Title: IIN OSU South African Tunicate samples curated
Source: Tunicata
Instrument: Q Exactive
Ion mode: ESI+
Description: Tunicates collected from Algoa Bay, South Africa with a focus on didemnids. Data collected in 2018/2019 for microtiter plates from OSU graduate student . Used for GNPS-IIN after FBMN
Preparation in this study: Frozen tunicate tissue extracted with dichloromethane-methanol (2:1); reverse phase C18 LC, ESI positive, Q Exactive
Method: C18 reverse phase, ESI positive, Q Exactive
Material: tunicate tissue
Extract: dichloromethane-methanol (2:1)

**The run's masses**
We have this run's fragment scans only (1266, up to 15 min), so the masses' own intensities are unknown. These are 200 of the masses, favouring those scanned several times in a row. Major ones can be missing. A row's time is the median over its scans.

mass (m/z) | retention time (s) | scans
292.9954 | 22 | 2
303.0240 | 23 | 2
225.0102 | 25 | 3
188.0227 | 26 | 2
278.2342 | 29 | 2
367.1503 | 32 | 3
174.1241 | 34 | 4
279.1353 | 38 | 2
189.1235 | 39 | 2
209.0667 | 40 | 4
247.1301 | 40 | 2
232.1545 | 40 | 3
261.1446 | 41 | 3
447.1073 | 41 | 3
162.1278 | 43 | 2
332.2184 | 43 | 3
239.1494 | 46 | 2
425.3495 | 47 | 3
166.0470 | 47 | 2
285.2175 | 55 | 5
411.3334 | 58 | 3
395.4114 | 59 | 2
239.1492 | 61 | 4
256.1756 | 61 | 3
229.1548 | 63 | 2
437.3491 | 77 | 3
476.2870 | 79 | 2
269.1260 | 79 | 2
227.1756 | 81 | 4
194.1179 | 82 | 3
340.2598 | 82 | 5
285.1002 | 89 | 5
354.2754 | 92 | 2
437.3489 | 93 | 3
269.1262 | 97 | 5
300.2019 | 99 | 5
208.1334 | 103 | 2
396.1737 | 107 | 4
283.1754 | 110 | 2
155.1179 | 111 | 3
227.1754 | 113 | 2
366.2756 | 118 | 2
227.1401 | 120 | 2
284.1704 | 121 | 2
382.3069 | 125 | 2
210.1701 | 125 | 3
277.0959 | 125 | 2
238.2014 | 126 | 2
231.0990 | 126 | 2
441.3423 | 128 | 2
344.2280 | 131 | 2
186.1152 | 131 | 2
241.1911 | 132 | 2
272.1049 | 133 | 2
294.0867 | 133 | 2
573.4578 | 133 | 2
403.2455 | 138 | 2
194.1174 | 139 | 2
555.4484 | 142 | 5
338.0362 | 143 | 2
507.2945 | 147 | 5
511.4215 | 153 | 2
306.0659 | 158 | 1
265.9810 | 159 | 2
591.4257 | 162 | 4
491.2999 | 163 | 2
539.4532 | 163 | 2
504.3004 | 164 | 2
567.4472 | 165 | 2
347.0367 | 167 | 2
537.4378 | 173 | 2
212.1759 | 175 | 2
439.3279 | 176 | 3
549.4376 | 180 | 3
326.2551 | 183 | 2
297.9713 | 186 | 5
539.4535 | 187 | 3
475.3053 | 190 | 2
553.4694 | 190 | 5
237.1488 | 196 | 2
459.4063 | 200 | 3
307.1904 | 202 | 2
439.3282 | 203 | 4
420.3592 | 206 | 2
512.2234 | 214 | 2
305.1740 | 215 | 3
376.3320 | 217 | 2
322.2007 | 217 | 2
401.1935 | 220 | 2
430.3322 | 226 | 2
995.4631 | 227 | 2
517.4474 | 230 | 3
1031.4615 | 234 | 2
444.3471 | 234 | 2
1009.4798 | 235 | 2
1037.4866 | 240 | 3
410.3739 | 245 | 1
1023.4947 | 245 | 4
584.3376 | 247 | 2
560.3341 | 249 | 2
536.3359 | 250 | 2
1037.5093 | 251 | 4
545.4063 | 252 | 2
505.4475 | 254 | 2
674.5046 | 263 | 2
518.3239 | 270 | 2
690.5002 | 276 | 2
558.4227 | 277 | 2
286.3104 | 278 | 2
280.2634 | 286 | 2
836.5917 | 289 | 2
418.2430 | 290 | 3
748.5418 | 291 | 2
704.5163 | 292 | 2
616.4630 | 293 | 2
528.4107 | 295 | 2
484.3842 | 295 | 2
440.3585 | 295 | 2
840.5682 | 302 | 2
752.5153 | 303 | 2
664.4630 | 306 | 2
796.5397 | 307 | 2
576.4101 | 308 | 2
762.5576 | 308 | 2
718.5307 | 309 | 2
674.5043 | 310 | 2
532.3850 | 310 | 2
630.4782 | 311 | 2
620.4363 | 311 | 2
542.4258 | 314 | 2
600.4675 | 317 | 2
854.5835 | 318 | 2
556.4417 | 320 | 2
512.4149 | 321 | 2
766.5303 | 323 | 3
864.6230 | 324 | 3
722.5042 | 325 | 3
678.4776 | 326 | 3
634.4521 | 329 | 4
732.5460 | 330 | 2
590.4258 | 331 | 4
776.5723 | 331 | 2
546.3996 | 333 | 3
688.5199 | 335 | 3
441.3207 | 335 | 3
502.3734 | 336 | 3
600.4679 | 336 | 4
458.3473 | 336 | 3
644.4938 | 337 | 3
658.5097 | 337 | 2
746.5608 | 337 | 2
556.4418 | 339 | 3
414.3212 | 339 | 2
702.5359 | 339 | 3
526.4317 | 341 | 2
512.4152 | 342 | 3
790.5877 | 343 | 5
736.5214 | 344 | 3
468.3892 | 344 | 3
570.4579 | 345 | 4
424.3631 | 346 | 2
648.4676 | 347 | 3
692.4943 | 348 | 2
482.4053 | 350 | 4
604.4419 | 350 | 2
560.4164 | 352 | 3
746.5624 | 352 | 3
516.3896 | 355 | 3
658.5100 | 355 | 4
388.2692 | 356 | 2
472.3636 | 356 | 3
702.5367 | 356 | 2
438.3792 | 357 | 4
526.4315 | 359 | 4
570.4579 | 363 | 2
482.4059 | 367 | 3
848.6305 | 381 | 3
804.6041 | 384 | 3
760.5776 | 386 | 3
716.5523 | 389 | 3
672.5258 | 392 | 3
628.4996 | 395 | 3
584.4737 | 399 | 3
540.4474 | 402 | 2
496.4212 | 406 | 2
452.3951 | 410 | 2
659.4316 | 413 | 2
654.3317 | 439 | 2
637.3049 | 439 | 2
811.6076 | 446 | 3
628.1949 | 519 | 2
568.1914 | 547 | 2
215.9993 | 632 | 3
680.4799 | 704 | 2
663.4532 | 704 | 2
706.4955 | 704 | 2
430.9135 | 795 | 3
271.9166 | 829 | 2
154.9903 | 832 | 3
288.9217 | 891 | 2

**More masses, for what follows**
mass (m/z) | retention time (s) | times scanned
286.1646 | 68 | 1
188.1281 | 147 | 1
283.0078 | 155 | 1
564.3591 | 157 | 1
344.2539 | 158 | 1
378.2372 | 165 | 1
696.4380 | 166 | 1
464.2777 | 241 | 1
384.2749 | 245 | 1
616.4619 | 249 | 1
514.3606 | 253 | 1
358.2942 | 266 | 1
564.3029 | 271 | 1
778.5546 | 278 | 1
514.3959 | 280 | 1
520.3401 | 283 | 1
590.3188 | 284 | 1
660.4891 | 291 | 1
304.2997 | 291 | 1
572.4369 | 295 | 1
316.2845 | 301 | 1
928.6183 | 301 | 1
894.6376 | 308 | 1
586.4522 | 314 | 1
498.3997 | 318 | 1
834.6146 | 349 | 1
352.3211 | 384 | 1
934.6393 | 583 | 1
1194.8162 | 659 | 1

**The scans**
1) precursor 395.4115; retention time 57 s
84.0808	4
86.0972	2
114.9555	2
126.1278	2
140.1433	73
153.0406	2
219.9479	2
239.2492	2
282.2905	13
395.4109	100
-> Likely HALS: 61260-55-7, CC1(C)CC(NCCCCCCNC2CC(C)(C)NC(C)(C)C2)CC(C)(C)N1 (C24H50N4, [M+H]+). Estimated probability 0.74.
Annotated peaks:
  m/z 84.0808 C5H10N+ tetrahydropyridinium (piperidine type)
  m/z 140.1433 C9H18N+ (*C1CC(C)(C)NC(C)(C)C1)
  m/z 282.2905 C17H36N3+
  m/z 395.4109 C24H51N4+ precursor
Structure candidates for C24H50N4 [M+H]+, most likely first:
  HALS: 61260-55-7, CC1(C)CC(NCCCCCCNC2CC(C)(C)NC(C)(C)C2)CC(C)(C)N1: 0.74
  CC1NC(C)(C)CC(NCCCCCCNC2CC(C)(C)NC(C)C2C)C1C: 0.05
  something else: 0.21

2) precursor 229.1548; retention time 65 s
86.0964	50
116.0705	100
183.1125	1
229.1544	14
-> Tentatively H-Ile-Pro-OH, CCC(C)C(N)C(=O)N1CCCC1C(=O)O or a related isomer (C11H20N2O3, [M+H]+). Estimated probability 0.67. Class: Carboxylic acids and derivatives.
Annotated peaks:
  m/z 86.0964 C5H12N+
  m/z 116.0705 C5H10NO2+
  m/z 229.1544 C11H21N2O3+ precursor
Structure candidates for C11H20N2O3 [M+H]+, most likely first:
  H-Ile-Pro-OH, CCC(C)C(N)C(=O)N1CCCC1C(=O)O: 0.47
  Leucylproline, CC(C)CC(N)C(=O)N1CCCC1C(=O)O: 0.23
  something else: 0.30

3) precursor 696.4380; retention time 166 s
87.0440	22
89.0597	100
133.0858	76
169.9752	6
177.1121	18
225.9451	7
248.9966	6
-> Likely HO-PEG15-OH, OCCOCCOCCOCCOCCOCCOCCOCCOCCOCCOCCOCCOCCOCCOCCO (C30H62O16, [M+NH4]+). Estimated probability 0.88.
Annotated peaks:
  m/z 87.0440 C4H7O2+
  m/z 89.0597 C4H9O2+ (*CCOCCO)
  m/z 133.0858 C6H13O3+ (*CCOCCOCCO)
  m/z 177.1121 C8H17O4+ (*CCOCCOCCOCCO)
Structure candidates for C30H62O16 [M+NH4]+, most likely first:
  HO-PEG15-OH, OCCOCCOCCOCCOCCOCCOCCOCCOCCOCCOCCOCCOCCOCCOCCO: 0.88
  something else: 0.12

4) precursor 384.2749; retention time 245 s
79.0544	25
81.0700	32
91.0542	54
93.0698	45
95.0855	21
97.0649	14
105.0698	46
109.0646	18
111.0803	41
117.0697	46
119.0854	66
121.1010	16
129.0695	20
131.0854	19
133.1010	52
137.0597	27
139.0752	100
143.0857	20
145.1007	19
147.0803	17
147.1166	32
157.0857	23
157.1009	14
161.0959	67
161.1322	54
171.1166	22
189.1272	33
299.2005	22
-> Tentatively the lipid FA 20:4;O3 methyl ester (C21H34O5, [M+NH4]+). Estimated probability 0.51.
Annotated peaks:
  m/z 79.0544 C6H7+
  m/z 81.0700 C6H9+
  m/z 91.0542 C7H7+
  m/z 93.0698 C7H9+
  m/z 95.0855 C7H11+
  m/z 97.0649 C6H9O+
  m/z 105.0698 C8H9+
  m/z 109.0646 C7H9O+
  m/z 111.0803 C7H11O+
  m/z 117.0697 C9H9+
  m/z 119.0854 C9H11+
  m/z 121.1010 C9H13+
  m/z 129.0695 C10H9+
  m/z 131.0854 C10H11+
  m/z 133.1010 C10H13+
  m/z 137.0597 C8H9O2+
  m/z 139.0752 C8H11O2+
  m/z 143.0857 C11H11+
  m/z 145.1007 C11H13+
  m/z 147.0803 C10H11O+
  m/z 147.1166 C11H15+
  m/z 157.0857 C8H13O3+
  m/z 157.1009 C12H13+
  m/z 161.0959 C11H13O+
  m/z 161.1322 C12H17+
  m/z 171.1166 C13H15+
  m/z 189.1272 C13H17O+
  m/z 299.2005 C20H27O2+

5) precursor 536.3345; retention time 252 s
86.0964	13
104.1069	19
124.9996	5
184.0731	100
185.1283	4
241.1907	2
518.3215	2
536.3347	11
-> Tentatively the lipid LPC 18:2;O (C26H50NO8P, [M+H]+). Estimated probability 0.94.
Annotated peaks:
  m/z 86.0964 C5H12N+
  m/z 104.1069 C5H14NO+
  m/z 124.9996 C2H6O4P+
  m/z 184.0731 C5H15NO4P+
  m/z 536.3347 C26H51NO8P+ precursor

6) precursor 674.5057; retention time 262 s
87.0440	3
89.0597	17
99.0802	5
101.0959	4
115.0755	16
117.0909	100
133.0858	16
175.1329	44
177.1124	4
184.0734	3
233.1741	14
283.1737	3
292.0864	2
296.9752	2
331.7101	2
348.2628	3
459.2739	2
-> [M+NH4]+ of C33H68O12; best candidate, uncertain: PPG (11), CC(O)COC(C)COC(C)COC(C)COC(C)COC(C)COC(C)COC(C)COC(C)COC(C)COC(C)CO. Estimated probability 0.69. Class: Organooxygen compounds.
Annotated peaks:
  m/z 89.0597 C4H9O2+
  m/z 99.0802 C6H11O+
  m/z 101.0959 C6H13O+
  m/z 115.0755 C6H11O2+
  m/z 117.0909 C6H13O2+
  m/z 133.0858 C6H13O3+
  m/z 175.1329 C9H19O3+
  m/z 233.1741 C12H25O4+
Structure candidates for C33H68O12 [M+NH4]+, most likely first:
  PPG (11), CC(O)COC(C)COC(C)COC(C)COC(C)COC(C)COC(C)COC(C)COC(C)COC(C)COC(C)CO: 0.69
  something else: 0.31

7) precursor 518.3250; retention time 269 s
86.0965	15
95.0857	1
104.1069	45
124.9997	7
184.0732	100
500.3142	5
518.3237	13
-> Level 3: LPC 18:3 | C26H48NO7P | [M+H]+.
Annotated peaks:
  m/z 86.0965 C5H12N+
  m/z 104.1069 C5H14NO+
  m/z 124.9997 C2H6O4P+
  m/z 184.0732 C5H15NO4P+
  m/z 500.3142 C26H47NO6P+
  m/z 518.3237 C26H49NO7P+ precursor

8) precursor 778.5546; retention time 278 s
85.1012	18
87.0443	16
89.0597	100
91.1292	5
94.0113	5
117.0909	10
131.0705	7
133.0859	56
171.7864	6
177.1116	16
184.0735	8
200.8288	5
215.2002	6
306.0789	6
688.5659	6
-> Tentatively CCCCCCCCCOCCOCCOCCOCCOCCOCCOCCOCCOCCOCCOCCOCCOCCOCCO or a related isomer (C37H76O15, [M+NH4]+). Estimated probability 0.50.
Annotated peaks:
  m/z 85.1012 C6H13+
  m/z 87.0443 C4H7O2+
  m/z 89.0597 C4H9O2+
  m/z 117.0909 C6H13O2+
  m/z 131.0705 C6H11O3+
  m/z 133.0859 C6H13O3+
  m/z 177.1116 C8H17O4+
  m/z 215.2002 C13H27O2+
Structure candidates for C37H76O15 [M+NH4]+, most likely first:
  CCCCCCCCCOCCOCCOCCOCCOCCOCCOCCOCCOCCOCCOCCOCCOCCOCCO: 0.38
  something else: 0.62

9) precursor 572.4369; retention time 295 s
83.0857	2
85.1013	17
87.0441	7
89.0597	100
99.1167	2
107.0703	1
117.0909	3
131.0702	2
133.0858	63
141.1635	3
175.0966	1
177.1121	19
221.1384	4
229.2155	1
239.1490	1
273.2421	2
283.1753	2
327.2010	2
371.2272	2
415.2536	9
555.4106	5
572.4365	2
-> Tentatively CCCCCCCCCCOCCOCCOCCOCCOCCOCCOCCOCCOCCO or a related isomer (C28H58O10, [M+NH4]+). Estimated probability 0.52. Class: Organooxygen compounds.
Annotated peaks:
  m/z 85.1013 C6H13+
  m/z 87.0441 C4H7O2+
  m/z 89.0597 C4H9O2+
  m/z 133.0858 C6H13O3+
  m/z 177.1121 C8H17O4+
  m/z 415.2536 C18H39O10+
  m/z 555.4106 C28H59O10+
  m/z 572.4365 C28H62NO10+ precursor

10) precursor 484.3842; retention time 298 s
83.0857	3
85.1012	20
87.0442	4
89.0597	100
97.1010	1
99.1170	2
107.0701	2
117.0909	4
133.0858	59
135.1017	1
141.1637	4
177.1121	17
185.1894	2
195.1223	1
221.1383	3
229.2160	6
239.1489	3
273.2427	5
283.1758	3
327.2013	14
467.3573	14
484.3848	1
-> Tentatively CCCCCCCCCCOCCOCCOCCOCCOCCOCCOCCO or a related isomer (C24H50O8, [M+NH4]+). Estimated probability 0.66.
Annotated peaks:
  m/z 85.1012 C6H13+
  m/z 89.0597 C4H9O2+
  m/z 117.0909 C6H13O2+
  m/z 133.0858 C6H13O3+
  m/z 177.1121 C8H17O4+
  m/z 229.2160 C14H29O2+
  m/z 327.2013 C14H31O8+
  m/z 467.3573 C24H51O8+
  m/z 484.3848 C24H54NO8+ precursor

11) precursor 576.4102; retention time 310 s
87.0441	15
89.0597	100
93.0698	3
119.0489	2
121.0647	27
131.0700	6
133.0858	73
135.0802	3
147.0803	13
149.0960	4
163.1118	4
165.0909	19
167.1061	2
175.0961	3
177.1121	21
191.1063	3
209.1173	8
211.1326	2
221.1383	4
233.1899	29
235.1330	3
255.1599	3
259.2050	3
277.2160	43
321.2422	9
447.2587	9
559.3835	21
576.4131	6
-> [M+NH4]+ of C30H54O9; best candidate, uncertain: Anapoe-X-114, CC(C)(C)CC(C)(C)c1ccc(OCCOCCOCCOCCOCCOCCOCCOCCO)cc1. Estimated probability 0.53.
Annotated peaks:
  m/z 87.0441 C4H7O2+
  m/z 89.0597 C4H9O2+
  m/z 121.0647 C8H9O+
  m/z 131.0700 C6H11O3+
  m/z 133.0858 C6H13O3+
  m/z 147.0803 C10H11O+
  m/z 149.0960 C10H13O+
  m/z 165.0909 C10H13O2+
  m/z 177.1121 C8H17O4+
  m/z 209.1173 C12H17O3+
  m/z 233.1899 C16H25O+
  m/z 277.2160 C18H29O2+
  m/z 447.2587 C22H39O9+
  m/z 559.3835 C30H55O9+
  m/z 576.4131 C30H58NO9+ precursor
Structure candidates for C30H54O9 [M+NH4]+, most likely first:
  Anapoe-X-114, CC(C)(C)CC(C)(C)c1ccc(OCCOCCOCCOCCOCCOCCOCCOCCO)cc1: 0.53
  CCCCCCCCc1ccc(OCCOCCOCCOCCOCCOCCOCCOCCO)cc1: 0.11
  something else: 0.36

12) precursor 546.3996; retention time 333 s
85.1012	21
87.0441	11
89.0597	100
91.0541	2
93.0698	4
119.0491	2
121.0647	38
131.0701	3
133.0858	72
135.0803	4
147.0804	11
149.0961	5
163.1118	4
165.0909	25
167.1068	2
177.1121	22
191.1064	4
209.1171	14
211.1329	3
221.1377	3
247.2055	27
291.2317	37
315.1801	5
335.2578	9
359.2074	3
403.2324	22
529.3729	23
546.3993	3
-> Tentatively CCCCCCCCCc1ccc(OCCOCCOCCOCCOCCOCCOCCO)cc1 or a related isomer (C29H52O8, [M+NH4]+). Estimated probability 0.52. Class: Benzene and substituted derivatives.
Annotated peaks:
  m/z 85.1012 C6H13+
  m/z 87.0441 C4H7O2+
  m/z 93.0698 C7H9+
  m/z 121.0647 C8H9O+
  m/z 147.0804 C10H11O+
  m/z 149.0961 C10H13O+
  m/z 163.1118 C11H15O+
  m/z 165.0909 C10H13O2+
  m/z 191.1064 C12H15O2+
  m/z 209.1171 C12H17O3+
  m/z 247.2055 C17H27O+
  m/z 291.2317 C19H31O2+
  m/z 315.1801 C16H27O6+
  m/z 403.2324 C20H35O8+
  m/z 529.3729 C29H53O8+
  m/z 546.3993 C29H56NO8+ precursor
Structure candidates for C29H52O8 [M+NH4]+, most likely first:
  CCCCCCCCCc1ccc(OCCOCCOCCOCCOCCOCCOCCO)cc1: 0.22
  CCCCCCC(C)(C)c1ccc(OCCOCCOCCOCCOCCOCCOCCO)cc1: 0.18
  something else: 0.60

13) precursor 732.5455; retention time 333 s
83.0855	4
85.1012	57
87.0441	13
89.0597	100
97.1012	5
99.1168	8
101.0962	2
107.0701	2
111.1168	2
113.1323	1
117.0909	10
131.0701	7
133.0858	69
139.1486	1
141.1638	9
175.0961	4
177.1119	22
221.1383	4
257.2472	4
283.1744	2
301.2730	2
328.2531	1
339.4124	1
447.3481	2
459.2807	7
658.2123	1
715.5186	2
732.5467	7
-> Tentatively CCCCCCCCCCCCOCCOCCOCCOCCOCCOCCOCCOCCOCCOCCOCCOCCO or a related isomer (C36H74O13, [M+NH4]+). Estimated probability 0.54. Class: Organooxygen compounds.
Annotated peaks:
  m/z 85.1012 C6H13+
  m/z 87.0441 C4H7O2+
  m/z 89.0597 C4H9O2+
  m/z 97.1012 C7H13+
  m/z 99.1168 C7H15+
  m/z 117.0909 C6H13O2+
  m/z 131.0701 C6H11O3+
  m/z 133.0858 C6H13O3+
  m/z 141.1638 C10H21+
  m/z 177.1119 C8H17O4+
  m/z 257.2472 C16H33O2+
  m/z 459.2807 C20H43O11+
  m/z 732.5467 C36H78NO13+ precursor

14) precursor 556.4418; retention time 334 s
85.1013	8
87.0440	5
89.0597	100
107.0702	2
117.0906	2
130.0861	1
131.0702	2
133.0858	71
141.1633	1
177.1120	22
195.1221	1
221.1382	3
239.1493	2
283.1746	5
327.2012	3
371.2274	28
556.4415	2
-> Likely Octaethylene glycol monododecyl ether, CCCCCCCCCCCCOCCOCCOCCOCCOCCOCCOCCOCCO or a close isomer (C28H58O9, [M+NH4]+). Estimated probability 0.74. Class: Organooxygen compounds.
Annotated peaks:
  m/z 85.1013 C6H13+
  m/z 87.0440 C4H7O2+
  m/z 89.0597 C4H9O2+
  m/z 133.0858 C6H13O3+
  m/z 177.1120 C8H17O4+
  m/z 283.1746 C12H27O7+
  m/z 371.2274 C16H35O9+
  m/z 556.4415 C28H62NO9+ precursor

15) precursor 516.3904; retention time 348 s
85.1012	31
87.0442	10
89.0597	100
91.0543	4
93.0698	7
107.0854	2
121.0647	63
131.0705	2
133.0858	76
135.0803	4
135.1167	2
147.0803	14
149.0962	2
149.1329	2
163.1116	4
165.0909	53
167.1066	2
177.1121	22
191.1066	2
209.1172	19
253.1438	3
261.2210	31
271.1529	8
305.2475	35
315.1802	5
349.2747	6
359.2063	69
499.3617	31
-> Tentatively CCCCCCCCCCc1ccc(OCCOCCOCCOCCOCCOCCO)cc1 or a related isomer (C28H50O7, [M+NH4]+). Estimated probability 0.52. Class: Benzene and substituted derivatives.
Annotated peaks:
  m/z 85.1012 C6H13+
  m/z 87.0442 C4H7O2+
  m/z 93.0698 C7H9+
  m/z 121.0647 C8H9O+
  m/z 147.0803 C10H11O+
  m/z 163.1116 C11H15O+
  m/z 165.0909 C10H13O2+
  m/z 209.1172 C12H17O3+
  m/z 261.2210 C18H29O+
  m/z 271.1529 C14H23O5+
  m/z 315.1802 C16H27O6+
  m/z 359.2063 C18H31O7+
  m/z 499.3617 C28H51O7+
Structure candidates for C28H50O7 [M+NH4]+, most likely first:
  CCCCCCCCCCc1ccc(OCCOCCOCCOCCOCCOCCO)cc1: 0.30
  CCCCCCCC(C)(C)c1ccc(OCCOCCOCCOCCOCCOCCO)cc1 (in silico): 0.03
  something else: 0.67

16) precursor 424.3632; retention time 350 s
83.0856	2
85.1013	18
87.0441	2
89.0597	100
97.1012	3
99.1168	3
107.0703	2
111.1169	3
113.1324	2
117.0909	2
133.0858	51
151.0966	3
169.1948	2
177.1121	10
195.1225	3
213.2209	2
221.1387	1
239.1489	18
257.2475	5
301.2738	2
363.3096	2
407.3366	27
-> Likely Laureth-5, CCCCCCCCCCCCOCCOCCOCCOCCOCCO or a close isomer (C22H46O6, [M+NH4]+). Estimated probability 0.82. Class: Organooxygen compounds.
Annotated peaks:
  m/z 85.1013 C6H13+
  m/z 239.1489 C10H23O6+
  m/z 407.3366 C22H47O6+

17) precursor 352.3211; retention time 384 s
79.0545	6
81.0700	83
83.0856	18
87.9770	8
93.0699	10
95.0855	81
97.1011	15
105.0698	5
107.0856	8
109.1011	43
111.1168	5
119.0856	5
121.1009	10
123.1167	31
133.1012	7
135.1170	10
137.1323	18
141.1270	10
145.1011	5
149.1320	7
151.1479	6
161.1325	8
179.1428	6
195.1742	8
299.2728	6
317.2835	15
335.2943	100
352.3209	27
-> Tentatively the lipid FA 22:3 (C22H38O2, [M+NH4]+). Estimated probability 0.55.
Annotated peaks:
  m/z 79.0545 C6H7+
  m/z 81.0700 C6H9+
  m/z 83.0856 C6H11+
  m/z 93.0699 C7H9+
  m/z 95.0855 C7H11+
  m/z 97.1011 C7H13+
  m/z 105.0698 C8H9+
  m/z 107.0856 C8H11+
  m/z 109.1011 C8H13+
  m/z 111.1168 C8H15+
  m/z 119.0856 C9H11+
  m/z 121.1009 C9H13+
  m/z 123.1167 C9H15+
  m/z 133.1012 C10H13+
  m/z 135.1170 C10H15+
  m/z 137.1323 C10H17+
  m/z 141.1270 C9H17O+
  m/z 145.1011 C11H13+
  m/z 149.1320 C11H17+
  m/z 151.1479 C11H19+
  m/z 161.1325 C12H17+
  m/z 179.1428 C12H19O+
  m/z 195.1742 C13H23O+
  m/z 299.2728 C22H35+
  m/z 317.2835 C22H37O+
  m/z 335.2943 C22H39O2+
  m/z 352.3209 C22H42NO2+ precursor

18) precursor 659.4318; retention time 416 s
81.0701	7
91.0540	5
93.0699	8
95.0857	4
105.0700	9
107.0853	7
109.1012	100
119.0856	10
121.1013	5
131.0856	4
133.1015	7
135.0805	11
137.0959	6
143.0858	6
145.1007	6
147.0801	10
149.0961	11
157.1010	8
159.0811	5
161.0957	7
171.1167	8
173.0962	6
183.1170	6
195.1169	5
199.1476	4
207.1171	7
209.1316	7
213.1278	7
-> [M+H]+ of Fucoxanthin (C42H58O6); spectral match. CC(=O)OC1CC(C)(C)C(=C=CC(C)=CC=CC(C)=CC=CC=C(C)C=CC=C(C)C(=O)CC23OC2(C)CC(O)CC3(C)C)C(C)(O)C1. Belongs to Lipids and lipid-like molecules > Prenol lipids.
Annotated peaks:
  m/z 81.0701 C6H9+
  m/z 93.0699 C7H9+
  m/z 95.0857 C7H11+
  m/z 105.0700 C8H9+
  m/z 107.0853 C8H11+
  m/z 109.1012 C8H13+
  m/z 119.0856 C9H11+
  m/z 121.1013 C9H13+
  m/z 131.0856 C10H11+
  m/z 133.1015 C10H13+
  m/z 135.0805 C9H11O+
  m/z 137.0959 C9H13O+
  m/z 143.0858 C11H11+
  m/z 145.1007 C11H13+
  m/z 147.0801 C10H11O+
  m/z 149.0961 C10H13O+
  m/z 157.1010 C12H13+
  m/z 159.0811 C11H11O+
  m/z 161.0957 C11H13O+
  m/z 171.1167 C13H15+
  m/z 173.0962 C12H13O+
  m/z 183.1170 C14H15+
  m/z 195.1169 C15H15+
  m/z 199.1476 C15H19+
  m/z 207.1171 C16H15+
  m/z 209.1316 C16H17+
  m/z 213.1278 C15H17O+

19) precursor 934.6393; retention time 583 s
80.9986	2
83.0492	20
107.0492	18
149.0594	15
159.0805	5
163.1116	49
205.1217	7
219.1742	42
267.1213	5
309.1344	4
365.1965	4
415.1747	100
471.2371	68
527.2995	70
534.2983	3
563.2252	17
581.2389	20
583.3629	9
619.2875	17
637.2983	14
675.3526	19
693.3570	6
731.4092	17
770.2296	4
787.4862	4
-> [M+NH4]+ of C56H84O10; best candidate, uncertain: CC(C)(C)c1cc(CCC(=O)OCC(CO)(COC(=O)CCc2cc(C(C)(C)C)c(O)c(C(C)(C)C)c2)COC(=O)CCc2cc(C(C)(C)C)c(O)c(C(C)(C)C)c2)cc(C(C)(C)C)c1O. Estimated probability 0.63.
Annotated peaks:
  m/z 83.0492 C5H7O+
  m/z 107.0492 C7H7O+
  m/z 149.0594 C9H9O2+
  m/z 159.0805 C11H11O+
  m/z 163.1116 C11H15O+
  m/z 205.1217 C13H17O2+
  m/z 219.1742 C15H23O+
  m/z 267.1213 C14H19O5+
  m/z 365.1965 C20H29O6+
  m/z 415.1747 C23H27O7+
  m/z 471.2371 C27H35O7+
  m/z 527.2995 C31H43O7+
  m/z 581.2389 C32H37O10+
  m/z 583.3629 C35H51O7+
  m/z 637.2983 C36H45O10+
Structure candidates for C56H84O10 [M+NH4]+, most likely first:
  CC(C)(C)c1cc(CCC(=O)OCC(CO)(COC(=O)CCc2cc(C(C)(C)C)c(O)c(C(C)(C)C)c2)COC(=O)CCc2cc(C(C)(C)C)c(O)c(C(C)(C)C)c2)cc(C(C)(C)C)c1O: 0.63
  something else: 0.37

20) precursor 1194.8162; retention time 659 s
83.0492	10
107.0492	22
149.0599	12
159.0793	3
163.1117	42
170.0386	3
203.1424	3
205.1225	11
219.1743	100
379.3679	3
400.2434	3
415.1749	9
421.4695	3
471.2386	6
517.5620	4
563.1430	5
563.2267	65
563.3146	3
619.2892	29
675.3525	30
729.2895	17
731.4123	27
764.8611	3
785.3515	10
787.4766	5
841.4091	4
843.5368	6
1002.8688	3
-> Likely Antioxidant 1010, CC(C)(C)c1cc(CCC(=O)OCC(COC(=O)CCc2cc(C(C)(C)C)c(O)c(C(C)(C)C)c2)(COC(=O)CCc2cc(C(C)(C)C)c(O)c(C(C)(C)C)c2)COC(=O)CCc2cc(C(C)(C)C)c(O)c(C(C)(C)C)c2)cc(C(C)(C)C)c1O (C73H108O12, [M+NH4]+). Estimated probability 0.85.
Annotated peaks:
  m/z 83.0492 C5H7O+
  m/z 107.0492 C7H7O+ hydroxybenzyl
  m/z 149.0599 C9H9O2+
  m/z 163.1117 C11H15O+
  m/z 205.1225 C13H17O2+
  m/z 219.1743 C15H23O+ (*Cc1cc(C(C)(C)C)c(O)c(C(C)(C)C)c1)
  m/z 415.1749 C23H27O7+
  m/z 471.2386 C27H35O7+
  m/z 675.3525 C40H51O9+
  m/z 729.2895 C41H45O12+
  m/z 731.4123 C44H59O9+
  m/z 785.3515 C45H53O12+
  m/z 787.4766 C48H67O9+
  m/z 843.5368 C52H75O9+
Structure candidates for C73H108O12 [M+NH4]+, most likely first:
  Antioxidant 1010, CC(C)(C)c1cc(CCC(=O)OCC(COC(=O)CCc2cc(C(C)(C)C)c(O)c(C(C)(C)C)c2)(COC(=O)CCc2cc(C(C)(C)C)c(O)c(C(C)(C)C)c2)COC(=O)CCc2cc(C(C)(C)C)c(O)c(C(C)(C)C)c2)cc(C(C)(C)C)c1O: 0.85
  something else: 0.15

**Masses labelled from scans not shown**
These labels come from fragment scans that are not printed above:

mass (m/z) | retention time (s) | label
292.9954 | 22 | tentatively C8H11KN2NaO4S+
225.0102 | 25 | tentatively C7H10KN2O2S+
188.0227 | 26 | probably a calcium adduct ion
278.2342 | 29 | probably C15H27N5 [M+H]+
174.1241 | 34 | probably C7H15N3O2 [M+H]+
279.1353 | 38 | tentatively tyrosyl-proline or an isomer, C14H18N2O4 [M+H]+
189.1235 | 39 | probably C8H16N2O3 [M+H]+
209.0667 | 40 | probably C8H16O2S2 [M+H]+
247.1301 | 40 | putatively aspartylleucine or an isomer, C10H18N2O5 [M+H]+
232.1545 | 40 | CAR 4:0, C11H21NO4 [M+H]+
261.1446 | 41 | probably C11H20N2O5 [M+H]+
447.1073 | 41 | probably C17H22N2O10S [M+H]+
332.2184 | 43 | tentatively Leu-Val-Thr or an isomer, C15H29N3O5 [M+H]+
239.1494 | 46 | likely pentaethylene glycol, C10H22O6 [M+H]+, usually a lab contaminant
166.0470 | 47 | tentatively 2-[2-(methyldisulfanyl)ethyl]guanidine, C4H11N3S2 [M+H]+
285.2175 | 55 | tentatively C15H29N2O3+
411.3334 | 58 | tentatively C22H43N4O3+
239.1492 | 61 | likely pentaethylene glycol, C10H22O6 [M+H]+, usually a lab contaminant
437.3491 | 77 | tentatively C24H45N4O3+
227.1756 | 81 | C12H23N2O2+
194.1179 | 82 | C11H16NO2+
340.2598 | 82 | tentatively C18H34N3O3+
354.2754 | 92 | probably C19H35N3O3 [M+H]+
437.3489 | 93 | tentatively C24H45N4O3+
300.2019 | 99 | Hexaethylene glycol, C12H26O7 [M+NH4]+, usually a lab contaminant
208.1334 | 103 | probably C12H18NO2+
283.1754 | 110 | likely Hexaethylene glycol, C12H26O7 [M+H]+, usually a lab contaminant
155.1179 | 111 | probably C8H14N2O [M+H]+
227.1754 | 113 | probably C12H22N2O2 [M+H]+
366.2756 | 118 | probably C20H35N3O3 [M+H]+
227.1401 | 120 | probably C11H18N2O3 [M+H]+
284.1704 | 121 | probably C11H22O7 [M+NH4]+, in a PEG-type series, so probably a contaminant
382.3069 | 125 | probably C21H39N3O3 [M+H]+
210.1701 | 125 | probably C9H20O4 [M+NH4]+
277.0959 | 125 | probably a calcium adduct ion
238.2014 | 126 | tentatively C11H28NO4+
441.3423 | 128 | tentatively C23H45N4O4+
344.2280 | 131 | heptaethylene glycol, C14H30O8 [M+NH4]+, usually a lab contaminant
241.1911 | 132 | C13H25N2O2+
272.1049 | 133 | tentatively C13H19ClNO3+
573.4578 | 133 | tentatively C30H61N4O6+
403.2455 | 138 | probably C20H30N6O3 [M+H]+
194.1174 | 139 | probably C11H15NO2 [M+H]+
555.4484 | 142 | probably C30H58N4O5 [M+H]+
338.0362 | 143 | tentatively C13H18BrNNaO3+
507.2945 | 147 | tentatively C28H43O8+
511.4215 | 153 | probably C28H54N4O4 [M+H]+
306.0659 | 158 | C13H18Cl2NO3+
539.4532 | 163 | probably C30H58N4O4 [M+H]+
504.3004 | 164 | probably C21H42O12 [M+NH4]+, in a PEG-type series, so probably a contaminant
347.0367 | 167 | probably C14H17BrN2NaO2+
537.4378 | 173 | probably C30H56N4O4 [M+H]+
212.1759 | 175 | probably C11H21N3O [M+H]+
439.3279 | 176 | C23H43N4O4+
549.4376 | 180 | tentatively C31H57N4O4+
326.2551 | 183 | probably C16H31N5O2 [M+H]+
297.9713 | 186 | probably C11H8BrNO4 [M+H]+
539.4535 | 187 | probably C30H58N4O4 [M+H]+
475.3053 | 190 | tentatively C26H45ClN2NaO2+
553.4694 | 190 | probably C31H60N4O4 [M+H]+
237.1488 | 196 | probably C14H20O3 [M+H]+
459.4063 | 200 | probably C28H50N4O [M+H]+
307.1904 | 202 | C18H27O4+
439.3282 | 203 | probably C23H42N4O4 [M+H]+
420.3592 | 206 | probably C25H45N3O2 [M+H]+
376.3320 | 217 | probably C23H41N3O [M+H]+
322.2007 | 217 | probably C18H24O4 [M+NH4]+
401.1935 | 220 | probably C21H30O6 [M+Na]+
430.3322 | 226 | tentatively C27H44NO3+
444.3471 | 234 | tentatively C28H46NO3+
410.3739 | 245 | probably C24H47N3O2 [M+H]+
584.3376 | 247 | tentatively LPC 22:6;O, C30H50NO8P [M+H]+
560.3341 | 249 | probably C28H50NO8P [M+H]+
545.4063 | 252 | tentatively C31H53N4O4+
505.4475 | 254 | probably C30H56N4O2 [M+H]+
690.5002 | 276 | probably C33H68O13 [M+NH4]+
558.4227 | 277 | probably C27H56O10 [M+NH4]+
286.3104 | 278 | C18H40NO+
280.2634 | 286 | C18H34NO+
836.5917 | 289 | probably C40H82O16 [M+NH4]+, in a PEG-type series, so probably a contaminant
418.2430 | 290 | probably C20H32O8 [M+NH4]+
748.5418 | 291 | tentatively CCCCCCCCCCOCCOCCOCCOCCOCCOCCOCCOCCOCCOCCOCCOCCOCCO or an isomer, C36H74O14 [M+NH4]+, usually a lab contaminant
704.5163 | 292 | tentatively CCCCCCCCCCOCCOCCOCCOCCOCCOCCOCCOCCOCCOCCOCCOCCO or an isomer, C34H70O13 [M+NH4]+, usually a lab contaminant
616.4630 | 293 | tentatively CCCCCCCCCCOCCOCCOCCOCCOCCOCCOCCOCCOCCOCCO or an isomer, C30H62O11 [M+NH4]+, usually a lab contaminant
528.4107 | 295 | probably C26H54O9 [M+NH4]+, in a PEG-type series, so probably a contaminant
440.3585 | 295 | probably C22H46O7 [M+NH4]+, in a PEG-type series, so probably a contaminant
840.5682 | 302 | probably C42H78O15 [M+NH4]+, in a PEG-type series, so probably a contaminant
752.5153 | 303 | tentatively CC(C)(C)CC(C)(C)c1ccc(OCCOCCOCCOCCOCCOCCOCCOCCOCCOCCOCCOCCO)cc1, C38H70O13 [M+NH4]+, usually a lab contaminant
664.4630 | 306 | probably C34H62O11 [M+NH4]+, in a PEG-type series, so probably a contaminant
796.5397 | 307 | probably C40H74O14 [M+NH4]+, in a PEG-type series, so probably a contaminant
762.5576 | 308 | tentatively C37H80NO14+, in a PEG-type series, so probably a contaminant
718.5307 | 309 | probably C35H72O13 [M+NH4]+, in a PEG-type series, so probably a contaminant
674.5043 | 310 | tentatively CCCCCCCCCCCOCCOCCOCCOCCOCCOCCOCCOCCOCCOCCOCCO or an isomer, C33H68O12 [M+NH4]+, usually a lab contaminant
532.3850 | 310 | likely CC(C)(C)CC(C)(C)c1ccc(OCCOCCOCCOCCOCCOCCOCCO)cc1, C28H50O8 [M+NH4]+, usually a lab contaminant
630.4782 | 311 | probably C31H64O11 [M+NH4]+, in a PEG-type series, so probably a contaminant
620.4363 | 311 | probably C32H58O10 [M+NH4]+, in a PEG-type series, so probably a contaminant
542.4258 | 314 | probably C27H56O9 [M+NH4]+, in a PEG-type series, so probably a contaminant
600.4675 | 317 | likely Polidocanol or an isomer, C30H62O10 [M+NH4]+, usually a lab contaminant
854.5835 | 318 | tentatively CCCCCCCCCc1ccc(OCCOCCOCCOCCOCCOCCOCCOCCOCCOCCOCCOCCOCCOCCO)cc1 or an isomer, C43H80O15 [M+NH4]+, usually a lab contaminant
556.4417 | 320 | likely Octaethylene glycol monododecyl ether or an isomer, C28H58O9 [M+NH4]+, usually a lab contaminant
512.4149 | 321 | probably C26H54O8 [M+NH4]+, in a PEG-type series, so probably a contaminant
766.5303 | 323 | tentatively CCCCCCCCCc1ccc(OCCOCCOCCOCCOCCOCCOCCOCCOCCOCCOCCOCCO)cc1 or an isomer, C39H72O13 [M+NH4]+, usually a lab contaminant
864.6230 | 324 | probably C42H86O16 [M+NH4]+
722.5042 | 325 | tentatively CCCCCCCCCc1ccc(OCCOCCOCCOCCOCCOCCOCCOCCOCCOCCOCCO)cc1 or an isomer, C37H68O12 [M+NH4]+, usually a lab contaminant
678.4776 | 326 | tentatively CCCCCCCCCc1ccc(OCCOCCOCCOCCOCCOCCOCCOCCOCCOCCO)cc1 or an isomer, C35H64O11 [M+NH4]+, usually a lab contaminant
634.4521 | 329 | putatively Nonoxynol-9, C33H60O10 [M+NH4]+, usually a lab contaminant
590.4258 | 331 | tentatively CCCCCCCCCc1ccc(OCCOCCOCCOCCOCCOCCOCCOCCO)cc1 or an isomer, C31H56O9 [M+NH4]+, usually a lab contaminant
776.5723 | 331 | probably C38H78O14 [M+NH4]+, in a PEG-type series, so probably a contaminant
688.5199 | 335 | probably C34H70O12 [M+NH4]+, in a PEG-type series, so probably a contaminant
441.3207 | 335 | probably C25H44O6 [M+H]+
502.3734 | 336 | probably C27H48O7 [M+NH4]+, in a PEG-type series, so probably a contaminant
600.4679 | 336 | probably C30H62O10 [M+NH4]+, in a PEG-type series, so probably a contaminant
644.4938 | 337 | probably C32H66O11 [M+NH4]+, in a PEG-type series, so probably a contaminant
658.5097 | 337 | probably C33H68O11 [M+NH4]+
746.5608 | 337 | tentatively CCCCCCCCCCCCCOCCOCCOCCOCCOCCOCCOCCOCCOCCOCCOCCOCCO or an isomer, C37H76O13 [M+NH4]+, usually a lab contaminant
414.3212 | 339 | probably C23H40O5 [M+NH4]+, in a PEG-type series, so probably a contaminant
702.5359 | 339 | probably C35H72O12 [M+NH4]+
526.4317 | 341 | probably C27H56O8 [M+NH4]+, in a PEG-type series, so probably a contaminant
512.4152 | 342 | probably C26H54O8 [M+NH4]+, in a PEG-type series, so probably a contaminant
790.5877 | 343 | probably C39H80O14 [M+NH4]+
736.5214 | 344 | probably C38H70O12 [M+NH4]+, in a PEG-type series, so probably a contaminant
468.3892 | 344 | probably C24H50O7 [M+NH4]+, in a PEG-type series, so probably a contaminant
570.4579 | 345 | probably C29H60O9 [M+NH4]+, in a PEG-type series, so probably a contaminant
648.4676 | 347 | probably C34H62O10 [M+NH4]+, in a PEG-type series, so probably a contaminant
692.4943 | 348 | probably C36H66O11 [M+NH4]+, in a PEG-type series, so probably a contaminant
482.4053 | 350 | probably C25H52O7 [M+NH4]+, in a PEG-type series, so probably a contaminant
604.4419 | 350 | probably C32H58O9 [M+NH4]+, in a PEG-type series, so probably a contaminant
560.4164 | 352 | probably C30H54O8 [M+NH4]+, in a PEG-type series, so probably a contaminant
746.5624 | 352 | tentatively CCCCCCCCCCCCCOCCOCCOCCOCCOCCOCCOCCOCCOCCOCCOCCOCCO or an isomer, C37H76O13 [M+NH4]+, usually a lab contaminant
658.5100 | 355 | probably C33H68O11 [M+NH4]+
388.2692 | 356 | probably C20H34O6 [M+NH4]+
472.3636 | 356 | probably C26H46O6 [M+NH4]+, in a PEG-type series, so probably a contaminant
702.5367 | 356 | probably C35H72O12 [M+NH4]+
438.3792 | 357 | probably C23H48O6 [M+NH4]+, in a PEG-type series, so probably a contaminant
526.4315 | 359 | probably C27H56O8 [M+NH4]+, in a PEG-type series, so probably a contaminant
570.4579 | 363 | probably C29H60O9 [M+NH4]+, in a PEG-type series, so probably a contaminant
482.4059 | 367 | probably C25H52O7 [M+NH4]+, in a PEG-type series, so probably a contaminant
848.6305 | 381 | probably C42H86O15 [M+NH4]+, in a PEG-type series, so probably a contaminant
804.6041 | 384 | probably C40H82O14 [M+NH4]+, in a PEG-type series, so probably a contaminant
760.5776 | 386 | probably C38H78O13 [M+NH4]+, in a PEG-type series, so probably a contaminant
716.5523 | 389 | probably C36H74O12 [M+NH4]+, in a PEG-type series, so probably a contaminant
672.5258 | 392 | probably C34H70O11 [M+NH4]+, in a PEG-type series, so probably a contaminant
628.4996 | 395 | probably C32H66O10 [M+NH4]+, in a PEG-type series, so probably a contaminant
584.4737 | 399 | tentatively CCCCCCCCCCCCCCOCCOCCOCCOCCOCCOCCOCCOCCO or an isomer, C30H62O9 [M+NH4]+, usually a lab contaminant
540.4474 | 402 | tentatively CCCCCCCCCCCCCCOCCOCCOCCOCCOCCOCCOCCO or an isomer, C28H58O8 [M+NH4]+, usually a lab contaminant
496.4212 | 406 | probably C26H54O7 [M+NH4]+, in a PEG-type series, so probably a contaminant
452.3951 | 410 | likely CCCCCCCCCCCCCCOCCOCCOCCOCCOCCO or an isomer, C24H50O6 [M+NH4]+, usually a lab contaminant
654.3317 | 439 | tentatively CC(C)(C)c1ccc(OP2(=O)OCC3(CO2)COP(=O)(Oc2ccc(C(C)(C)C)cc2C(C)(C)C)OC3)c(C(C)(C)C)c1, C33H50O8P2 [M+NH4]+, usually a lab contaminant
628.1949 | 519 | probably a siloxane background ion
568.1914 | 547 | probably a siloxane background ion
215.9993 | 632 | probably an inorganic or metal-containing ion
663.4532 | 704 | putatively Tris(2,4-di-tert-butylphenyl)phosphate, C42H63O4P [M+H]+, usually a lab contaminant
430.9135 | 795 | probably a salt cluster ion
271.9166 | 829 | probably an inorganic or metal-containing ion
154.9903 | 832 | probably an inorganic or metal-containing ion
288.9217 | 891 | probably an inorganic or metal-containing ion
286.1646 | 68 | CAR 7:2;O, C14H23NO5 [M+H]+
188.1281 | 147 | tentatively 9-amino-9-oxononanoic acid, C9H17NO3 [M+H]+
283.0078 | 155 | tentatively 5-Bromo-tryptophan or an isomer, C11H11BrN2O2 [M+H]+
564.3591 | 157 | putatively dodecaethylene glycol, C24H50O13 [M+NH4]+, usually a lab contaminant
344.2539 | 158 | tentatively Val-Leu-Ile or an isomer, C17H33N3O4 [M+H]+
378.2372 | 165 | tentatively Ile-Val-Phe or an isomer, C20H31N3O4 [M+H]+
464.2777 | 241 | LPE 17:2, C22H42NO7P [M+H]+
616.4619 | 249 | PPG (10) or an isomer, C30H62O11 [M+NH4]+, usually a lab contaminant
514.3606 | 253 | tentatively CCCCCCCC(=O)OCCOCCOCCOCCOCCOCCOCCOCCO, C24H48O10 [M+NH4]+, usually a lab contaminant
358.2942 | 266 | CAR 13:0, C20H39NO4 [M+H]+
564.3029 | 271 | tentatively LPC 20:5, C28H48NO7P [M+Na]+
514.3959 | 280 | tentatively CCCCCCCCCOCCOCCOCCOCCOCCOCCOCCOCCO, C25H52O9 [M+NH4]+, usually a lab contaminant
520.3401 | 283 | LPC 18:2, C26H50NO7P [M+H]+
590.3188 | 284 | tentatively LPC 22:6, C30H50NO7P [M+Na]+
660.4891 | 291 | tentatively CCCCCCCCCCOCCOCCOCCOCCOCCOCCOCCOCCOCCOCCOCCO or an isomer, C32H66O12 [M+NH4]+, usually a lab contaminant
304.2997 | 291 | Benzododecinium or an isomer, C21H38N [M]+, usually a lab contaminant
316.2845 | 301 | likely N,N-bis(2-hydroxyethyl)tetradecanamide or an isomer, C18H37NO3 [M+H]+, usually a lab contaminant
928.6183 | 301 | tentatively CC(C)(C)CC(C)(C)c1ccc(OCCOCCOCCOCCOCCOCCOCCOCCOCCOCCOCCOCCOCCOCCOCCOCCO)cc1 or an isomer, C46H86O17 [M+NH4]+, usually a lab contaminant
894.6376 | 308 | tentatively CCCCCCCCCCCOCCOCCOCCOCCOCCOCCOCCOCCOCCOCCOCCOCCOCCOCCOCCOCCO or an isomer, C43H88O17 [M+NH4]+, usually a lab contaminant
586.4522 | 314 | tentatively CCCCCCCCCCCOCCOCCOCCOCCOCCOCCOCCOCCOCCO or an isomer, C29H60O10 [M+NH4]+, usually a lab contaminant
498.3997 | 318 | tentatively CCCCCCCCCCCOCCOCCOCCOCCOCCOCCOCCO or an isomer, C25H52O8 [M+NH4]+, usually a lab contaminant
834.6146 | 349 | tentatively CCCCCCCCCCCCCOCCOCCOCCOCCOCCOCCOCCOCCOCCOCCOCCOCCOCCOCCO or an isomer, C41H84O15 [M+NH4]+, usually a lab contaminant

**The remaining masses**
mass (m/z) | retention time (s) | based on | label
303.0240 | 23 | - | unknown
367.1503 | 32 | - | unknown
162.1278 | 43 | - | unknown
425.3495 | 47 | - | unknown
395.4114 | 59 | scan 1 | likely HALS: 61260-55-7, C24H50N4 [M+H]+, usually a lab contaminant
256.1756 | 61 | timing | probably [M+NH4]+ of the molecule that gives 239.1492 (likely pentaethylene glycol), usually a lab contaminant
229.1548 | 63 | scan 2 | tentatively H-Ile-Pro-OH or an isomer, C11H20N2O3 [M+H]+
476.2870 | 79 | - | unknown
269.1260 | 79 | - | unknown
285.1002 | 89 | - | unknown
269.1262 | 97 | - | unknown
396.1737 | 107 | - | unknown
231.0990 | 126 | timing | probably [M+K]+ of the molecule that gives 210.1701 (C9H20O4)
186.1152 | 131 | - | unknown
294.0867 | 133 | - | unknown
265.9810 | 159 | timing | probably [M+H-NH3]+ of the molecule that gives 283.0078 (tentatively 5-Bromo-tryptophan or an isomer)
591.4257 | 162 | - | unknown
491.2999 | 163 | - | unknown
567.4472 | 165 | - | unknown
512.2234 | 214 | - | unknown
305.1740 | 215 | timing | probably [M+H]+ of the molecule that gives 322.2007 (C18H24O4)
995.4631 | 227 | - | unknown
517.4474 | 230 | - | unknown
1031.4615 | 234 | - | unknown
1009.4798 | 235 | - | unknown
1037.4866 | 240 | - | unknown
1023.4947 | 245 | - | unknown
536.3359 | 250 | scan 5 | tentatively LPC 18:2;O, C26H50NO8P [M+H]+
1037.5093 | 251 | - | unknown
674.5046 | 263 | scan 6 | tentatively PPG (11), C33H68O12 [M+NH4]+, usually a lab contaminant
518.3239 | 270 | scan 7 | LPC 18:3, C26H48NO7P [M+H]+
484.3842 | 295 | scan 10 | tentatively CCCCCCCCCCOCCOCCOCCOCCOCCOCCOCCO or an isomer, C24H50O8 [M+NH4]+, usually a lab contaminant
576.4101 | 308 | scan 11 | tentatively Anapoe-X-114, C30H54O9 [M+NH4]+, usually a lab contaminant
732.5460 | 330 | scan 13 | tentatively CCCCCCCCCCCCOCCOCCOCCOCCOCCOCCOCCOCCOCCOCCOCCOCCO or an isomer, C36H74O13 [M+NH4]+, usually a lab contaminant
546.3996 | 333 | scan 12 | tentatively CCCCCCCCCc1ccc(OCCOCCOCCOCCOCCOCCOCCO)cc1 or an isomer, C29H52O8 [M+NH4]+, usually a lab contaminant
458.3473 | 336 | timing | probably [M+NH4]+ of the molecule that gives 441.3207 (C25H44O6)
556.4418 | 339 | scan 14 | likely Octaethylene glycol monododecyl ether or an isomer, C28H58O9 [M+NH4]+, usually a lab contaminant
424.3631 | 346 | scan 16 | likely Laureth-5 or an isomer, C22H46O6 [M+NH4]+, usually a lab contaminant
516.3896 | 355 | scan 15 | tentatively CCCCCCCCCCc1ccc(OCCOCCOCCOCCOCCOCCO)cc1 or an isomer, C28H50O7 [M+NH4]+, usually a lab contaminant
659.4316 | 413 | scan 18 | putatively Fucoxanthin, C42H58O6 [M+H]+
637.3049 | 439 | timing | probably [M+H]+ of the molecule that gives 654.3317 (C33H50O8P2), usually a lab contaminant
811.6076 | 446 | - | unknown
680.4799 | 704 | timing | probably [M+NH4]+ of the molecule that gives 663.4532 (putatively Tris(2,4-di-tert-butylphenyl)phosphate), usually a lab contaminant
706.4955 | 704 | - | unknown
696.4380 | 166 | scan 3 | likely HO-PEG15-OH, C30H62O16 [M+NH4]+, usually a lab contaminant
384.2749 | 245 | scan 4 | tentatively FA 20:4;O3 methyl ester, C21H34O5 [M+NH4]+
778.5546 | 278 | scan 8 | tentatively CCCCCCCCCOCCOCCOCCOCCOCCOCCOCCOCCOCCOCCOCCOCCOCCOCCO or an isomer, C37H76O15 [M+NH4]+, usually a lab contaminant
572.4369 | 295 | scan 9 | tentatively CCCCCCCCCCOCCOCCOCCOCCOCCOCCOCCOCCOCCO or an isomer, C28H58O10 [M+NH4]+, usually a lab contaminant
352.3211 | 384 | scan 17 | tentatively FA 22:3, C22H38O2 [M+NH4]+
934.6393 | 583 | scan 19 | tentatively CC(C)(C)c1cc(CCC(=O)OCC(CO)(COC(=O)CCc2cc(C(C)(C)C)c(O)c(C(C)(C)C)c2)COC(=O)CCc2cc(C(C)(C)C)c(O)c(C(C)(C)C)c2)cc(C(C)(C)C)c1O, C56H84O10 [M+NH4]+, usually a lab contaminant
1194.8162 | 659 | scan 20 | likely Antioxidant 1010, C73H108O12 [M+NH4]+, usually a lab contaminant

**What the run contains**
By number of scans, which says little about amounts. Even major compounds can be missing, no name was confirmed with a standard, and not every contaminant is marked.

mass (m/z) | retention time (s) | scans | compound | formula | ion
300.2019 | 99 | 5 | Hexaethylene glycol, usually a lab contaminant | C12H26O7 | [M+NH4]+
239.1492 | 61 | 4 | likely pentaethylene glycol, usually a lab contaminant | C10H22O6 | [M+H]+
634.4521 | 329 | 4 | putatively Nonoxynol-9, usually a lab contaminant | C33H60O10 | [M+NH4]+
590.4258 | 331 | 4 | tentatively CCCCCCCCCc1ccc(OCCOCCOCCOCCOCCOCCOCCOCCO)cc1 or an isomer, usually a lab contaminant | C31H56O9 | [M+NH4]+
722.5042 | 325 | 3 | tentatively CCCCCCCCCc1ccc(OCCOCCOCCOCCOCCOCCOCCOCCOCCOCCOCCO)cc1 or an isomer, usually a lab contaminant | C37H68O12 | [M+NH4]+
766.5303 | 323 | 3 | tentatively CCCCCCCCCc1ccc(OCCOCCOCCOCCOCCOCCOCCOCCOCCOCCOCCOCCO)cc1 or an isomer, usually a lab contaminant | C39H72O13 | [M+NH4]+
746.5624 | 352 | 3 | tentatively CCCCCCCCCCCCCOCCOCCOCCOCCOCCOCCOCCOCCOCCOCCOCCOCCO or an isomer, usually a lab contaminant | C37H76O13 | [M+NH4]+
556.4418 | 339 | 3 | likely Octaethylene glycol monododecyl ether or an isomer, usually a lab contaminant | C28H58O9 | [M+NH4]+
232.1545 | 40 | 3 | CAR 4:0 | C11H21NO4 | [M+H]+
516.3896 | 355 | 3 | tentatively CCCCCCCCCCc1ccc(OCCOCCOCCOCCOCCOCCO)cc1 or an isomer, usually a lab contaminant | C28H50O7 | [M+NH4]+
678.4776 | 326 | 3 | tentatively CCCCCCCCCc1ccc(OCCOCCOCCOCCOCCOCCOCCOCCOCCOCCO)cc1 or an isomer, usually a lab contaminant | C35H64O11 | [M+NH4]+
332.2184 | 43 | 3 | tentatively Leu-Val-Thr or an isomer | C15H29N3O5 | [M+H]+
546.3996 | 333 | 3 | tentatively CCCCCCCCCc1ccc(OCCOCCOCCOCCOCCOCCOCCO)cc1 or an isomer, usually a lab contaminant | C29H52O8 | [M+NH4]+
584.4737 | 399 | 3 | tentatively CCCCCCCCCCCCCCOCCOCCOCCOCCOCCOCCOCCOCCO or an isomer, usually a lab contaminant | C30H62O9 | [M+NH4]+
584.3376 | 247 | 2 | tentatively LPC 22:6;O | C30H50NO8P | [M+H]+
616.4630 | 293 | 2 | tentatively CCCCCCCCCCOCCOCCOCCOCCOCCOCCOCCOCCOCCOCCO or an isomer, usually a lab contaminant | C30H62O11 | [M+NH4]+
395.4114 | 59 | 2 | likely HALS: 61260-55-7, usually a lab contaminant | C24H50N4 | [M+H]+
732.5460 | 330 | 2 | tentatively CCCCCCCCCCCCOCCOCCOCCOCCOCCOCCOCCOCCOCCOCCOCCOCCO or an isomer, usually a lab contaminant | C36H74O13 | [M+NH4]+
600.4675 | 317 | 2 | likely Polidocanol or an isomer, usually a lab contaminant | C30H62O10 | [M+NH4]+
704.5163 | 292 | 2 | tentatively CCCCCCCCCCOCCOCCOCCOCCOCCOCCOCCOCCOCCOCCOCCOCCO or an isomer, usually a lab contaminant | C34H70O13 | [M+NH4]+
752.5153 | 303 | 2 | tentatively CC(C)(C)CC(C)(C)c1ccc(OCCOCCOCCOCCOCCOCCOCCOCCOCCOCCOCCOCCO)cc1, usually a lab contaminant | C38H70O13 | [M+NH4]+
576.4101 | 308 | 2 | tentatively Anapoe-X-114, usually a lab contaminant | C30H54O9 | [M+NH4]+
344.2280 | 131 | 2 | heptaethylene glycol, usually a lab contaminant | C14H30O8 | [M+NH4]+
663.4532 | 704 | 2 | putatively Tris(2,4-di-tert-butylphenyl)phosphate, usually a lab contaminant | C42H63O4P | [M+H]+
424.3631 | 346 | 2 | likely Laureth-5 or an isomer, usually a lab contaminant | C22H46O6 | [M+NH4]+
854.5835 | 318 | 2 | tentatively CCCCCCCCCc1ccc(OCCOCCOCCOCCOCCOCCOCCOCCOCCOCCOCCOCCOCCOCCO)cc1 or an isomer, usually a lab contaminant | C43H80O15 | [M+NH4]+
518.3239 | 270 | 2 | LPC 18:3 | C26H48NO7P | [M+H]+
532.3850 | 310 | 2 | likely CC(C)(C)CC(C)(C)c1ccc(OCCOCCOCCOCCOCCOCCOCCO)cc1, usually a lab contaminant | C28H50O8 | [M+NH4]+
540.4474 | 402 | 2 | tentatively CCCCCCCCCCCCCCOCCOCCOCCOCCOCCOCCOCCO or an isomer, usually a lab contaminant | C28H58O8 | [M+NH4]+
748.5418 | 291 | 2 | tentatively CCCCCCCCCCOCCOCCOCCOCCOCCOCCOCCOCCOCCOCCOCCOCCOCCO or an isomer, usually a lab contaminant | C36H74O14 | [M+NH4]+
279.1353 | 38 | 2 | tentatively tyrosyl-proline or an isomer | C14H18N2O4 | [M+H]+
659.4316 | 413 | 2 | putatively Fucoxanthin | C42H58O6 | [M+H]+
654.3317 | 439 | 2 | tentatively CC(C)(C)c1ccc(OP2(=O)OCC3(CO2)COP(=O)(Oc2ccc(C(C)(C)C)cc2C(C)(C)C)OC3)c(C(C)(C)C)c1, usually a lab contaminant | C33H50O8P2 | [M+NH4]+
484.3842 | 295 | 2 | tentatively CCCCCCCCCCOCCOCCOCCOCCOCCOCCOCCO or an isomer, usually a lab contaminant | C24H50O8 | [M+NH4]+
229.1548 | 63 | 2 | tentatively H-Ile-Pro-OH or an isomer | C11H20N2O3 | [M+H]+
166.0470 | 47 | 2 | tentatively 2-[2-(methyldisulfanyl)ethyl]guanidine | C4H11N3S2 | [M+H]+
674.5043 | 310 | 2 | tentatively CCCCCCCCCCCOCCOCCOCCOCCOCCOCCOCCOCCOCCOCCOCCO or an isomer, usually a lab contaminant | C33H68O12 | [M+NH4]+
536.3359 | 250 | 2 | tentatively LPC 18:2;O | C26H50NO8P | [M+H]+
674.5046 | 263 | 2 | tentatively PPG (11), usually a lab contaminant | C33H68O12 | [M+NH4]+
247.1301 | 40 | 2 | putatively aspartylleucine or an isomer | C10H18N2O5 | [M+H]+
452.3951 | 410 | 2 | likely CCCCCCCCCCCCCCOCCOCCOCCOCCOCCO or an isomer, usually a lab contaminant | C24H50O6 | [M+NH4]+
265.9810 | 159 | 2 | tentatively 5-Bromo-tryptophan or an isomer | C11H11BrN2O2 | probably [M+H-NH3]+
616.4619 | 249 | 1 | PPG (10) or an isomer, usually a lab contaminant | C30H62O11 | [M+NH4]+
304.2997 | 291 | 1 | Benzododecinium or an isomer, usually a lab contaminant | C21H38N | [M]+
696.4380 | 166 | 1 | likely HO-PEG15-OH, usually a lab contaminant | C30H62O16 | [M+NH4]+
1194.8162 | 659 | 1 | likely Antioxidant 1010, usually a lab contaminant | C73H108O12 | [M+NH4]+
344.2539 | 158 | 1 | tentatively Val-Leu-Ile or an isomer | C17H33N3O4 | [M+H]+
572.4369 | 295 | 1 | tentatively CCCCCCCCCCOCCOCCOCCOCCOCCOCCOCCOCCOCCO or an isomer, usually a lab contaminant | C28H58O10 | [M+NH4]+
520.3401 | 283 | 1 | LPC 18:2 | C26H50NO7P | [M+H]+
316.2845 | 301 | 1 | likely N,N-bis(2-hydroxyethyl)tetradecanamide or an isomer, usually a lab contaminant | C18H37NO3 | [M+H]+
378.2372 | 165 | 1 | tentatively Ile-Val-Phe or an isomer | C20H31N3O4 | [M+H]+
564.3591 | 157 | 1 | putatively dodecaethylene glycol, usually a lab contaminant | C24H50O13 | [M+NH4]+
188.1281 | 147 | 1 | tentatively 9-amino-9-oxononanoic acid | C9H17NO3 | [M+H]+
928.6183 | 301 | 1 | tentatively CC(C)(C)CC(C)(C)c1ccc(OCCOCCOCCOCCOCCOCCOCCOCCOCCOCCOCCOCCOCCOCCOCCOCCO)cc1 or an isomer, usually a lab contaminant | C46H86O17 | [M+NH4]+
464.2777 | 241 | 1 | LPE 17:2 | C22H42NO7P | [M+H]+
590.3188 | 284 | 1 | tentatively LPC 22:6 | C30H50NO7P | [M+Na]+
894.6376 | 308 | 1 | tentatively CCCCCCCCCCCOCCOCCOCCOCCOCCOCCOCCOCCOCCOCCOCCOCCOCCOCCOCCOCCO or an isomer, usually a lab contaminant | C43H88O17 | [M+NH4]+
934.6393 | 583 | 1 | tentatively CC(C)(C)c1cc(CCC(=O)OCC(CO)(COC(=O)CCc2cc(C(C)(C)C)c(O)c(C(C)(C)C)c2)COC(=O)CCc2cc(C(C)(C)C)c(O)c(C(C)(C)C)c2)cc(C(C)(C)C)c1O, usually a lab contaminant | C56H84O10 | [M+NH4]+
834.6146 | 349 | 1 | tentatively CCCCCCCCCCCCCOCCOCCOCCOCCOCCOCCOCCOCCOCCOCCOCCOCCOCCOCCO or an isomer, usually a lab contaminant | C41H84O15 | [M+NH4]+
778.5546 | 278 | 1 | tentatively CCCCCCCCCOCCOCCOCCOCCOCCOCCOCCOCCOCCOCCOCCOCCOCCOCCO or an isomer, usually a lab contaminant | C37H76O15 | [M+NH4]+
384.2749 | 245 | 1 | tentatively FA 20:4;O3 methyl ester | C21H34O5 | [M+NH4]+
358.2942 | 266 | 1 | CAR 13:0 | C20H39NO4 | [M+H]+
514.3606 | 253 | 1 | tentatively CCCCCCCC(=O)OCCOCCOCCOCCOCCOCCOCCOCCO, usually a lab contaminant | C24H48O10 | [M+NH4]+
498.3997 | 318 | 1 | tentatively CCCCCCCCCCCOCCOCCOCCOCCOCCOCCOCCO or an isomer, usually a lab contaminant | C25H52O8 | [M+NH4]+
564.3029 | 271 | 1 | tentatively LPC 20:5 | C28H48NO7P | [M+Na]+
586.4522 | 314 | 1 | tentatively CCCCCCCCCCCOCCOCCOCCOCCOCCOCCOCCOCCOCCO or an isomer, usually a lab contaminant | C29H60O10 | [M+NH4]+
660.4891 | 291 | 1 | tentatively CCCCCCCCCCOCCOCCOCCOCCOCCOCCOCCOCCOCCOCCOCCO or an isomer, usually a lab contaminant | C32H66O12 | [M+NH4]+
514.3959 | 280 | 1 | tentatively CCCCCCCCCOCCOCCOCCOCCOCCOCCOCCOCCO, usually a lab contaminant | C25H52O9 | [M+NH4]+
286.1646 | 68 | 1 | CAR 7:2;O | C14H23NO5 | [M+H]+
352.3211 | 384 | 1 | tentatively FA 22:3 | C22H38O2 | [M+NH4]+